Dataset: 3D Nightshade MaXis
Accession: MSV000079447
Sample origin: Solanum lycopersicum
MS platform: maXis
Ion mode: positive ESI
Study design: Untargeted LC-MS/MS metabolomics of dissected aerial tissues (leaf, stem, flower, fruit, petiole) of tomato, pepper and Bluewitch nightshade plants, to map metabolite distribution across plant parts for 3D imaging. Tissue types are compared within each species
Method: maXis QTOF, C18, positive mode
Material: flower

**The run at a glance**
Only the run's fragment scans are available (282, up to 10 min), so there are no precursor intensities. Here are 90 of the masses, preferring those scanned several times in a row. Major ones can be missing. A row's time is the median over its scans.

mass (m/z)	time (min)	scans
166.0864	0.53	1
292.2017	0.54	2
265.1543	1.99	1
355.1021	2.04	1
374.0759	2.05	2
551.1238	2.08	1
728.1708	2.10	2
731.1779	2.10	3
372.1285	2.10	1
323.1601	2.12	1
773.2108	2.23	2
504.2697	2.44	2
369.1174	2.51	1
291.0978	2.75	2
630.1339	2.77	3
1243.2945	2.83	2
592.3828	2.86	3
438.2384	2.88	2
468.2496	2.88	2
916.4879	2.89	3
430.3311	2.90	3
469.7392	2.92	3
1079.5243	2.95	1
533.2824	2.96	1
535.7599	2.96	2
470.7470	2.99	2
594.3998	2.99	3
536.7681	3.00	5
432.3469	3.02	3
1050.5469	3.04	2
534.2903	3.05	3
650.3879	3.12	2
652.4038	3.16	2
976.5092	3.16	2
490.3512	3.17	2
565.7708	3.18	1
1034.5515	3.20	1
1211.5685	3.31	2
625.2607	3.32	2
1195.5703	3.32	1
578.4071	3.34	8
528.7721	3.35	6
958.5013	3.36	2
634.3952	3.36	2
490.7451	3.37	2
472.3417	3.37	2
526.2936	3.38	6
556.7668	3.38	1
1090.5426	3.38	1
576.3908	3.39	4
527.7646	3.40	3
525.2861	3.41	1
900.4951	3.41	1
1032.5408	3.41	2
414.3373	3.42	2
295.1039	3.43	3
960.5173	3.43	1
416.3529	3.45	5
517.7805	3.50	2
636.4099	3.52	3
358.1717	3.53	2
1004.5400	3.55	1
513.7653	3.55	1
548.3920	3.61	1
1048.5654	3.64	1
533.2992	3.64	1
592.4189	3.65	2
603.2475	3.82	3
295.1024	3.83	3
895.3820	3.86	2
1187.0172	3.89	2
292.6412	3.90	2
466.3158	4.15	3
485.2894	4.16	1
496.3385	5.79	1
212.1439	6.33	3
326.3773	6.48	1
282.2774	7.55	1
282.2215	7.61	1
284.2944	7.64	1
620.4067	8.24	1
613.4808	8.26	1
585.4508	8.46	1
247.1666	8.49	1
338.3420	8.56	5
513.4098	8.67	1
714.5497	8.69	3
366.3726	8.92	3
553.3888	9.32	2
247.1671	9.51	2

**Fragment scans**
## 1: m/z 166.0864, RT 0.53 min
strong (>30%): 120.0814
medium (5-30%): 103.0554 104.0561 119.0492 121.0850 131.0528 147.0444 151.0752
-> Likely Phenylalanine, NC(Cc1ccccc1)C(=O)O (C9H11NO2, [M+H]+). Estimated probability 0.88. Likely class: Carboxylic acids and derivatives.
Candidates for C9H11NO2 [M+H]+, with the chance of each: 0.88 Phenylalanine, NC(Cc1ccccc1)C(=O)O; 0.12 none of these
Annotated peaks: 103.0554 C8H7+; 119.0492 C8H7O+; 120.0814 C8H10N+ phenylalanine immonium

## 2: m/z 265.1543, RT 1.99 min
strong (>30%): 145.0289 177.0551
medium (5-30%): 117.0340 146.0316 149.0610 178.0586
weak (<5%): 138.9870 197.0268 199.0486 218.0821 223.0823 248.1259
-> C14H20N2O3, seen as [M+H]+. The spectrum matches Feruloylputrescine, O(C)c1cc(C=CC(=O)NCCCCN)ccc1O (MSI level 2). Compound class: Phenylpropanoids and polyketides / Cinnamic acids and derivatives.
Annotated peaks: 117.0340 C8H5O+; 145.0289 C9H5O2+; 149.0610 C9H9O2+; 177.0551 C10H9O3+ feruloyl acylium

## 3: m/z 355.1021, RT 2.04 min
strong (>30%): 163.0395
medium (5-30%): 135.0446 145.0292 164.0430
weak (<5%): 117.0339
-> C16H18O9, seen as [M+H]+. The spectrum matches Chlorogenic Acid, O=C(C=Cc1ccc(O)c(O)c1)OC1CC(O)(C(=O)O)CC(O)C1O (MSI level 2). Could also be Cryptochlorogenic acid (O=C(C=Cc1ccc(O)c(O)c1)OC1C(O)CC(O)(C(=O)O)CC1O). Compound class: Organic oxygen compounds / Organooxygen compounds.
Annotated peaks: 117.0339 C8H5O+; 135.0446 C8H7O2+; 145.0292 C9H5O2+; 163.0395 C9H7O3+

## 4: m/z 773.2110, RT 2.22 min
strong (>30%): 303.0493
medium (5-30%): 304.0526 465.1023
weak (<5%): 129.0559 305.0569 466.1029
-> Tentatively CC1OC(OCC2OC(Oc3cc(O)c4c(=O)c(OC5OC(CO)C(O)C(O)C5O)c(-c5ccc(O)c(O)c5)oc4c3)C(O)C(O)C2O)C(O)C(O)C1O or a related isomer (C33H40O21, [M+H]+). Estimated probability 0.53. Likely class: Flavonoids.
Annotated peaks: 303.0493 C15H11O7+; 465.1023 C21H21O12+

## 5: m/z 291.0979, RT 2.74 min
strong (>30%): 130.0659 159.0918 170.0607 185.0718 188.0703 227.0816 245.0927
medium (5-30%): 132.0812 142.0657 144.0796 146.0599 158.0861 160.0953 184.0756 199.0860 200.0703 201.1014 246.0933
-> [M+H]+ of C14H14N2O5; best candidate, uncertain: Malonyltryptophan, O=C(O)CC(=O)NC(Cc1c[nH]c2ccccc12)C(=O)O. Estimated probability 0.67. Likely class: Carboxylic acids and derivatives.
Candidates for C14H14N2O5 [M+H]+, with the chance of each: 0.67 Malonyltryptophan, O=C(O)CC(=O)NC(Cc1c[nH]c2ccccc12)C(=O)O; 0.33 none of these
Annotated peaks: 130.0659 C9H8N+; 132.0812 C9H10N+; 142.0657 C10H8N+; 146.0599 C9H8NO+; 159.0918 C10H11N2+; 170.0607 C11H8NO+; 184.0756 C12H10NO+; 185.0718 C11H9N2O+; 188.0703 C11H10NO2+; 199.0860 C12H11N2O+; 200.0703 C12H10NO2+; 201.1014 C12H13N2O+; 227.0816 C13H11N2O2+; 245.0927 C13H13N2O3+

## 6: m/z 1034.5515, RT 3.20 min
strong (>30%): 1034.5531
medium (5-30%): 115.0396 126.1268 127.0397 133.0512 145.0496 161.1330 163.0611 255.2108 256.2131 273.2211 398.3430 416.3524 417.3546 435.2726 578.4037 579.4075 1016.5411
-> Tentative: Tomatine (C50H83NO21, [M+H]+), C1(OC2CCC3(C)C(CCC4C3CCC3(C)C4CC4OC5(CCC(C)CN5)C(C)C43)C2)OC(CO)C(OC2OC(CO)C(O)C(OC3OCC(O)C(O)C3O)C2OC2OC(CO)C(O)C(O)C2O)C(O)C1O, or a close isomer. Belongs to Lipids and lipid-like molecules > Steroids and steroid derivatives.
Annotated peaks: 115.0396 C5H7O3+; 126.1268 C8H16N+; 127.0397 C6H7O3+; 133.0512 C5H9O4+; 145.0496 C6H9O4+; 161.1330 C12H17+; 163.0611 C6H11O5+; 255.2108 C19H27+; 273.2211 C19H29O+; 398.3430 C27H44NO+; 416.3524 C27H46NO2+; 578.4037 C33H56NO7+; 1016.5411 C50H82NO20+; 1034.5531 C50H84NO21+ precursor

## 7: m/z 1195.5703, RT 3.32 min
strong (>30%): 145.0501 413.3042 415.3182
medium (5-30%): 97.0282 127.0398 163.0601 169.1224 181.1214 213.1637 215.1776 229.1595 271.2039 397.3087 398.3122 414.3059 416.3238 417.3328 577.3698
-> Tentatively CC(CCC1(O)OC2CC3C4CC=C5CC(OC6OC(CO)C(OC7OC(CO)C(O)C(OC8OCC(O)C(O)C8O)C7OC7OC(CO)C(O)C(O)C7O)C(O)C6O)CCC5(C)C4CCC3(C)C2C1C)COC1OC(CO)C(O)C(O)C1O or a related isomer (C56H92O28, [M+H-H2O]+). Estimated probability 0.51. Likely class: Steroids and steroid derivatives.
Annotated peaks: 97.0282 C5H5O2+; 127.0398 C6H7O3+; 145.0501 C6H9O4+; 163.0601 C6H11O5+; 169.1224 C10H17O2+; 181.1214 C11H17O2+; 213.1637 C16H21+; 229.1595 C16H21O+; 271.2039 C19H27O+; 397.3087 C27H41O2+; 413.3042 C27H41O3+; 415.3182 C27H43O3+

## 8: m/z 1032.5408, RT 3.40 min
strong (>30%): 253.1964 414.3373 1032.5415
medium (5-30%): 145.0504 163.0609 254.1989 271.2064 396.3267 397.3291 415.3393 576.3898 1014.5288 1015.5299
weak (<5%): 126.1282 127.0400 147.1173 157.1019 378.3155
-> Likely Dehydrotomatine, CC1CCC2(NC1)OC1CC3C4CC=C5CC(OC6OC(CO)C(OC7OC(CO)C(O)C(OC8OCC(O)C(O)C8O)C7OC7OC(CO)C(O)C(O)C7O)C(O)C6O)CCC5(C)C4CCC3(C)C1C2C or a close isomer (C50H81NO21, [M+H]+). Estimated probability 0.76. Likely class: Steroids and steroid derivatives.
Candidates for C50H81NO21 [M+H]+, with the chance of each: 0.44 Dehydrotomatine, CC1CCC2(NC1)OC1CC3C4CC=C5CC(OC6OC(CO)C(OC7OC(CO)C(O)C(OC8OCC(O)C(O)C8O)C7OC7OC(CO)C(O)C(O)C7O)C(O)C6O)CCC5(C)C4CCC3(C)C1C2C; 0.56 none of these
Annotated peaks: 126.1282 C8H16N+; 127.0400 C6H7O3+; 145.0504 C6H9O4+; 147.1173 C11H15+; 157.1019 C12H13+; 163.0609 C6H11O5+; 253.1964 C19H25+; 271.2064 C19H27O+; 378.3155 C27H40N+; 396.3267 C27H42NO+; 414.3373 C27H44NO2+; 576.3898 C33H54NO7+; 1014.5288 C50H80NO20+; 1032.5415 C50H82NO21+ precursor

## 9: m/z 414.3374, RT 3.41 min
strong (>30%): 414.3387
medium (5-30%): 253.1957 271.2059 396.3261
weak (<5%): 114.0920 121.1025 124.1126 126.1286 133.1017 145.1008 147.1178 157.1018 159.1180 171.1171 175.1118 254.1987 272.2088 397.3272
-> Putatively Solasodine (C27H43NO2, [M+H]+): CC1CCC2(NC1)OC1CC3C4CC=C5CC(O)CCC5(C)C4CCC3(C)C1C2C. Class: Steroids and steroid derivatives.
Annotated peaks: 126.1286 C8H16N+; 147.1178 C11H15+; 157.1018 C12H13+; 159.1180 C12H15+; 171.1171 C13H15+; 175.1118 C12H15O+; 253.1957 C19H25+; 271.2059 C19H27O+; 396.3261 C27H42NO+; 414.3387 C27H44NO2+ precursor

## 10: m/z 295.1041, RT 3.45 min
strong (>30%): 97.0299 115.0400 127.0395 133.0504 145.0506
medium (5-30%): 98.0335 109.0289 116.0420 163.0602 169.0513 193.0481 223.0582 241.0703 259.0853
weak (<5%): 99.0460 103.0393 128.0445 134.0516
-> C11H19O9+; most likely C11H18O9 as [M+H]+. No structure assigned. Estimated probability 0.82.
Candidates for C11H20O10 [M+H-H2O]+, with the chance of each: 0.12 Vicianose, OC1COC(OCC2OC(O)C(O)C(O)C2O)C(O)C1O; 0.88 none of these
Annotated peaks: 97.0299 C5H5O2+; 103.0393 C4H7O3+; 109.0289 C6H5O2+; 115.0400 C5H7O3+; 127.0395 C6H7O3+; 133.0504 C5H9O4+; 145.0506 C6H9O4+; 163.0602 C6H11O5+; 169.0513 C8H9O4+; 241.0703 C11H13O6+

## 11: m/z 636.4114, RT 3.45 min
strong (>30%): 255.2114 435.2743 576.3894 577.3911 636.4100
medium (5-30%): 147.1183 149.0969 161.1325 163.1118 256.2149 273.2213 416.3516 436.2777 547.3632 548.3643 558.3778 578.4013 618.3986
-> C35H58NO9+; most likely C35H57NO9 as [M+H]+. No structure assigned. Estimated probability 0.94. Likely class: Steroids and steroid derivatives.
Candidates for C35H57NO9 [M+H]+, with the chance of each: 0.19 CC(=O)OC1CC(C)CNC12OC1CC3C4CCC5CC(OC6OC(CO)C(O)C(O)C6O)CCC5(C)C4CCC3(C)C1C2C (in silico); 0.81 none of these
Annotated peaks: 147.1183 C11H15+; 149.0969 C10H13O+; 161.1325 C12H17+; 163.1118 C11H15O+; 255.2114 C19H27+; 273.2213 C19H29O+; 416.3516 C27H46NO2+; 435.2743 C25H39O6+; 547.3632 C32H51O7+; 558.3778 C33H52NO6+; 576.3894 C33H54NO7+; 618.3986 C35H56NO8+; 636.4100 C35H58NO9+ precursor

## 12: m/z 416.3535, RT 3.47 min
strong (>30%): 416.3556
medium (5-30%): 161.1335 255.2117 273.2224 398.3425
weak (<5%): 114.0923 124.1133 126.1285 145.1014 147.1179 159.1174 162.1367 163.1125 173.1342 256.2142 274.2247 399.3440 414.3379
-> Putatively Tomatidine (C27H45NO2, [M+H]+): CC1CCC2(NC1)OC1CC3C4CCC5CC(O)CCC5(C)C4CCC3(C)C1C2C. Belongs to Lipids and lipid-like molecules > Steroids and steroid derivatives.
Annotated peaks: 114.0923 C6H12NO+; 124.1133 C8H14N+; 126.1285 C8H16N+; 145.1014 C11H13+; 147.1179 C11H15+; 159.1174 C12H15+; 161.1335 C12H17+; 255.2117 C19H27+; 273.2224 C19H29O+; 398.3425 C27H44NO+; 416.3556 C27H46NO2+ precursor

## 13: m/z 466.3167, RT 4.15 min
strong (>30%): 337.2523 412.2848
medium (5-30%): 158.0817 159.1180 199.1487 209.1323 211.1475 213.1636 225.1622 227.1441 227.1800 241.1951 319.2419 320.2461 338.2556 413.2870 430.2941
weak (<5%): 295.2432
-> Level 2: glycocholic acid | C26H43NO6 | [M+H]+ | CC(CCC(=O)NCC(=O)O)C1CCC2C3C(O)CC4CC(O)CCC4(C)C3CC(O)C12C Stereochemistry is not determined. Class: Lipids and lipid-like molecules / Steroids and steroid derivatives.
Annotated peaks: 158.0817 C7H12NO3+; 159.1180 C12H15+; 199.1487 C15H19+; 209.1323 C16H17+; 211.1475 C16H19+; 213.1636 C16H21+; 227.1441 C16H19O+; 227.1800 C17H23+; 241.1951 C18H25+; 319.2419 C24H31+; 337.2523 C24H33O+; 412.2848 C26H38NO3+; 430.2941 C26H40NO4+

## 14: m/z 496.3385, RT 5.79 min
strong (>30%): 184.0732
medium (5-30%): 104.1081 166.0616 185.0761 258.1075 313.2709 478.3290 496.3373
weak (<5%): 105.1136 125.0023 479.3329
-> lysophosphatidylcholine; LPC 16:0; C24H50NO7P; [M+H]+. Branching and the place of the chain on the backbone are not determined.
Annotated peaks: 104.1081 C5H14NO+; 184.0732 C5H15NO4P+; 478.3290 C24H49NO6P+; 496.3373 C24H51NO7P+ precursor

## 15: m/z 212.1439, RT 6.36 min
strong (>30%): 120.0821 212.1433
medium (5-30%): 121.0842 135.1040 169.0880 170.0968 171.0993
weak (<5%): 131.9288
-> [M+H]+ of C15H17N; best candidate, uncertain: N-phenyl-4-propan-2-ylaniline, CC(C)c1ccc(Nc2ccccc2)cc1. Estimated probability 0.67. Likely class: Benzene and substituted derivatives.
Candidates for C15H17N [M+H]+, with the chance of each: 0.67 N-phenyl-4-propan-2-ylaniline, CC(C)c1ccc(Nc2ccccc2)cc1; 0.33 none of these
Annotated peaks: 120.0821 C8H10N+; 170.0968 C12H12N+; 212.1433 C15H18N+ precursor

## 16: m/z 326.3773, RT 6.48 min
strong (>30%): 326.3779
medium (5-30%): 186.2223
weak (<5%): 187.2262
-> Didecyl-dimethylammonium, CCCCCCCCCC[N+](C)(C)CCCCCCCCCC or a close isomer (C22H48N, [M]+). Estimated probability 0.96. Likely class: Organonitrogen compounds.
Annotated peaks: 186.2223 C12H28N+; 326.3779 C22H48N+ precursor

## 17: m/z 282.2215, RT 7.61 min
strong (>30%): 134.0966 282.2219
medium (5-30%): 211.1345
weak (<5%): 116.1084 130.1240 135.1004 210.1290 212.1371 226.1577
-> [M+H]+ of C20H27N; best candidate, uncertain: N-phenyl-4-(2,4,4-trimethylpentan-2-yl)aniline, CC(C)(C)CC(C)(C)c1ccc(Nc2ccccc2)cc1. Estimated probability 0.56. Likely class: Benzene and substituted derivatives.
Candidates for C20H27N [M+H]+, with the chance of each: 0.56 N-phenyl-4-(2,4,4-trimethylpentan-2-yl)aniline, CC(C)(C)CC(C)(C)c1ccc(Nc2ccccc2)cc1; 0.10 DBDPA, CC(C)(C)c1ccc(Nc2ccc(C(C)(C)C)cc2)cc1; 0.06 4-(2-methylheptan-2-yl)-N-phenylaniline, CCCCCC(C)(C)c1ccc(Nc2ccccc2)cc1; 0.28 none of these
Annotated peaks: 134.0966 C9H12N+; 210.1290 C15H16N+; 226.1577 C16H20N+; 282.2219 C20H28N+ precursor

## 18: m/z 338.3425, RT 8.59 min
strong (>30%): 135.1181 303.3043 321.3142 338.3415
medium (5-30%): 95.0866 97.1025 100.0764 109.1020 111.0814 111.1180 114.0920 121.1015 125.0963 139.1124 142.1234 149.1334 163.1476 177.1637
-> Lipid FA 22:1 amide (C22H43NO, [M+H]+); chains and positions are not fixed. Estimated probability 0.97.
Annotated peaks: 95.0866 C7H11+; 97.1025 C7H13+; 100.0764 C5H10NO+; 109.1020 C8H13+; 111.0814 C7H11O+; 111.1180 C8H15+; 114.0920 C6H12NO+; 121.1015 C9H13+; 125.0963 C8H13O+; 135.1181 C10H15+; 139.1124 C9H15O+; 142.1234 C8H16NO+; 149.1334 C11H17+; 163.1476 C12H19+; 177.1637 C13H21+; 303.3043 C22H39+; 321.3142 C22H41O+; 338.3415 C22H44NO+ precursor

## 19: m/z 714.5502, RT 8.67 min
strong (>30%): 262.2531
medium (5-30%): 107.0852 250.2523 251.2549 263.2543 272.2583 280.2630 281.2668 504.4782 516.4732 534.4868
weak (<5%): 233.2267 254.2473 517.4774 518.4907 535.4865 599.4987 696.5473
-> Tentatively the lipid HexCer 34:2;O3 (C40H75NO9, [M+H]+). Estimated probability 0.53.
Annotated peaks: 107.0852 C8H11+; 233.2267 C17H29+; 250.2523 C17H32N+; 254.2473 C16H32NO+; 262.2531 C18H32N+; 272.2583 C16H34NO2+; 280.2630 C18H34NO+; 504.4782 C33H62NO2+; 518.4907 C34H64NO2+; 534.4868 C34H64NO3+; 535.4865 C38H63O+; 696.5473 C40H74NO8+

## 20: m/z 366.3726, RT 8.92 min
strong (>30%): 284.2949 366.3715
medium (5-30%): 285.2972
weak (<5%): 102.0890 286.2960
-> Likely N-cyclohexyloctadecanamide, CCCCCCCCCCCCCCCCCC(=O)NC1CCCCC1 or a close isomer (C24H47NO, [M+H]+). Estimated probability 0.78. Likely class: Fatty Acyls.
Annotated peaks: 284.2949 C18H38NO+; 366.3715 C24H48NO+ precursor

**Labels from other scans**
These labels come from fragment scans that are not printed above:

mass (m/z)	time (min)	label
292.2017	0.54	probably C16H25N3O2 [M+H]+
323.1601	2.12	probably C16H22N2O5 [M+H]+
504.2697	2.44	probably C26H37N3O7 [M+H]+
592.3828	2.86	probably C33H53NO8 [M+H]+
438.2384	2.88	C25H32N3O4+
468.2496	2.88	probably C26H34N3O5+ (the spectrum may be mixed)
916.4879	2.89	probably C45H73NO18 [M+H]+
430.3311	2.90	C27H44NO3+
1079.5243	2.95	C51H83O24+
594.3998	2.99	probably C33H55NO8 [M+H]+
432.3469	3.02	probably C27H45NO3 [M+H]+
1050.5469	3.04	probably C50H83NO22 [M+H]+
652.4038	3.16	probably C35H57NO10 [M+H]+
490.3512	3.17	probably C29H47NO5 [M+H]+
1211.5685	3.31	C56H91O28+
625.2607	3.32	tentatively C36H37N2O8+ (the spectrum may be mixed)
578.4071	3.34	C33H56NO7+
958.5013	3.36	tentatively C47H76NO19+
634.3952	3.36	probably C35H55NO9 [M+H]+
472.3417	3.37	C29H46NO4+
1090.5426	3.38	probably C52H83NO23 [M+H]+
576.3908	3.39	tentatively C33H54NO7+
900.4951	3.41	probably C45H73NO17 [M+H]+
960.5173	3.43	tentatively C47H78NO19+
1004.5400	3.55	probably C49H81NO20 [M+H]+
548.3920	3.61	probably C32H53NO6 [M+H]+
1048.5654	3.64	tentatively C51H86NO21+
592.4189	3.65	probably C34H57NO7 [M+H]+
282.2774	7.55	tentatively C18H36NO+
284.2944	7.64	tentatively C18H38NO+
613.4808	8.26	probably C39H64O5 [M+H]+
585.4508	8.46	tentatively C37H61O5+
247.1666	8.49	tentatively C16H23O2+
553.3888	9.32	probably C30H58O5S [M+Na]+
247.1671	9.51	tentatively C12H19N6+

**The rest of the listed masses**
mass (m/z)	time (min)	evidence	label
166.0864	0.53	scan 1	likely Phenylalanine, C9H11NO2 [M+H]+
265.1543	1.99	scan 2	putatively Feruloylputrescine, C14H20N2O3 [M+H]+
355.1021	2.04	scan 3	putatively Chlorogenic Acid or an isomer, C16H18O9 [M+H]+
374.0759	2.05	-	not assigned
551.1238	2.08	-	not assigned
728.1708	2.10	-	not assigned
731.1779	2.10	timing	probably [2M+Na]+ of the molecule that gives 355.1021 (putatively Chlorogenic Acid or an isomer)
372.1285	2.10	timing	probably [M+NH4]+ of the molecule that gives 355.1021 (putatively Chlorogenic Acid or an isomer)
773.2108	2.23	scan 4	tentatively CC1OC(OCC2OC(Oc3cc(O)c4c(=O)c(OC5OC(CO)C(O)C(O)C5O)c(-c5ccc(O)c(O)c5)oc4c3)C(O)C(O)C2O)C(O)C(O)C1O or an isomer, C33H40O21 [M+H]+
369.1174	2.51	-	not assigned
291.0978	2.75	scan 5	tentatively Malonyltryptophan, C14H14N2O5 [M+H]+
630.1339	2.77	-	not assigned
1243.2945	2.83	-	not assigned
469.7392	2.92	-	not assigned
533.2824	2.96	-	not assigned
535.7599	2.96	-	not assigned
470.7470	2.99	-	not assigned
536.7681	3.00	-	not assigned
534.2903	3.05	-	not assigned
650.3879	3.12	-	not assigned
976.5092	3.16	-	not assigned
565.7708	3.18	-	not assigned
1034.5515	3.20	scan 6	tentatively Tomatine or an isomer, C50H83NO21 [M+H]+
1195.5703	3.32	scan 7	tentatively CC(CCC1(O)OC2CC3C4CC=C5CC(OC6OC(CO)C(OC7OC(CO)C(O)C(OC8OCC(O)C(O)C8O)C7OC7OC(CO)C(O)C(O)C7O)C(O)C6O)CCC5(C)C4CCC3(C)C2C1C)COC1OC(CO)C(O)C(O)C1O or an isomer, C56H92O28 [M+H-H2O]+
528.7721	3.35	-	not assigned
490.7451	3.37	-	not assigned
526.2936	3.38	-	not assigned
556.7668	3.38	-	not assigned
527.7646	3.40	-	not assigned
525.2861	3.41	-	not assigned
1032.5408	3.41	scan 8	likely Dehydrotomatine or an isomer, C50H81NO21 [M+H]+
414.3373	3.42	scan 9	putatively Solasodine, C27H43NO2 [M+H]+
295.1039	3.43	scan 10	probably C11H18O9 [M+H]+
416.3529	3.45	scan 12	putatively Tomatidine, C27H45NO2 [M+H]+
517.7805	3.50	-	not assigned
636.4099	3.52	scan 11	probably C35H57NO9 [M+H]+
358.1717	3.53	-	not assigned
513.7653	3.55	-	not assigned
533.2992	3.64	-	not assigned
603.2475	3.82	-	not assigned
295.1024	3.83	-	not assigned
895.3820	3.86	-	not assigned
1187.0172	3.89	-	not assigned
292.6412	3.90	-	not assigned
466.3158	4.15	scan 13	putatively glycocholic acid, C26H43NO6 [M+H]+
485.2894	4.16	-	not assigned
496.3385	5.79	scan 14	LPC 16:0, C24H50NO7P [M+H]+
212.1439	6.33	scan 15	tentatively N-phenyl-4-propan-2-ylaniline, C15H17N [M+H]+, usually a lab contaminant
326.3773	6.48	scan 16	Didecyl-dimethylammonium or an isomer, C22H48N [M]+, usually a lab contaminant
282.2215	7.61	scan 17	tentatively N-phenyl-4-(2,4,4-trimethylpentan-2-yl)aniline, C20H27N [M+H]+, usually a lab contaminant
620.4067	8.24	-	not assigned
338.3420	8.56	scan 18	FA 22:1 amide, C22H43NO [M+H]+, usually a lab contaminant
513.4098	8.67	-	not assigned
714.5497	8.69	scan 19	tentatively HexCer 34:2;O3, C40H75NO9 [M+H]+
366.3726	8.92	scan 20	likely N-cyclohexyloctadecanamide or an isomer, C24H47NO [M+H]+, usually a lab contaminant

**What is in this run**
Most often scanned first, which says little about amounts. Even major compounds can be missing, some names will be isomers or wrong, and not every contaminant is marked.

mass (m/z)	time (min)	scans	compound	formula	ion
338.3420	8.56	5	FA 22:1 amide, usually a lab contaminant	C22H43NO	[M+H]+
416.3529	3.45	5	putatively Tomatidine	C27H45NO2	[M+H]+
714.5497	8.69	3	tentatively HexCer 34:2;O3	C40H75NO9	[M+H]+
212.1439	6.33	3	tentatively N-phenyl-4-propan-2-ylaniline, usually a lab contaminant	C15H17N	[M+H]+
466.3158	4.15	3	putatively glycocholic acid	C26H43NO6	[M+H]+
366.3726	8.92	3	likely N-cyclohexyloctadecanamide or an isomer, usually a lab contaminant	C24H47NO	[M+H]+
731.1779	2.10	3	putatively Chlorogenic Acid or an isomer	C16H18O9	probably [2M+Na]+
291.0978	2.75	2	tentatively Malonyltryptophan	C14H14N2O5	[M+H]+
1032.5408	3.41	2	likely Dehydrotomatine or an isomer	C50H81NO21	[M+H]+
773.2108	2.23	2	tentatively CC1OC(OCC2OC(Oc3cc(O)c4c(=O)c(OC5OC(CO)C(O)C(O)C5O)c(-c5ccc(O)c(O)c5)oc4c3)C(O)C(O)C2O)C(O)C(O)C1O or an isomer	C33H40O21	[M+H]+
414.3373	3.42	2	putatively Solasodine	C27H43NO2	[M+H]+
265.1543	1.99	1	putatively Feruloylputrescine	C14H20N2O3	[M+H]+
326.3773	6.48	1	Didecyl-dimethylammonium or an isomer, usually a lab contaminant	C22H48N	[M]+
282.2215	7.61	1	tentatively N-phenyl-4-(2,4,4-trimethylpentan-2-yl)aniline, usually a lab contaminant	C20H27N	[M+H]+
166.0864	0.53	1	likely Phenylalanine	C9H11NO2	[M+H]+
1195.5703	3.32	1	tentatively CC(CCC1(O)OC2CC3C4CC=C5CC(OC6OC(CO)C(OC7OC(CO)C(O)C(OC8OCC(O)C(O)C8O)C7OC7OC(CO)C(O)C(O)C7O)C(O)C6O)CCC5(C)C4CCC3(C)C2C1C)COC1OC(CO)C(O)C(O)C1O or an isomer	C56H92O28	[M+H-H2O]+
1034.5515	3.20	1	tentatively Tomatine or an isomer	C50H83NO21	[M+H]+
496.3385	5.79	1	LPC 16:0	C24H50NO7P	[M+H]+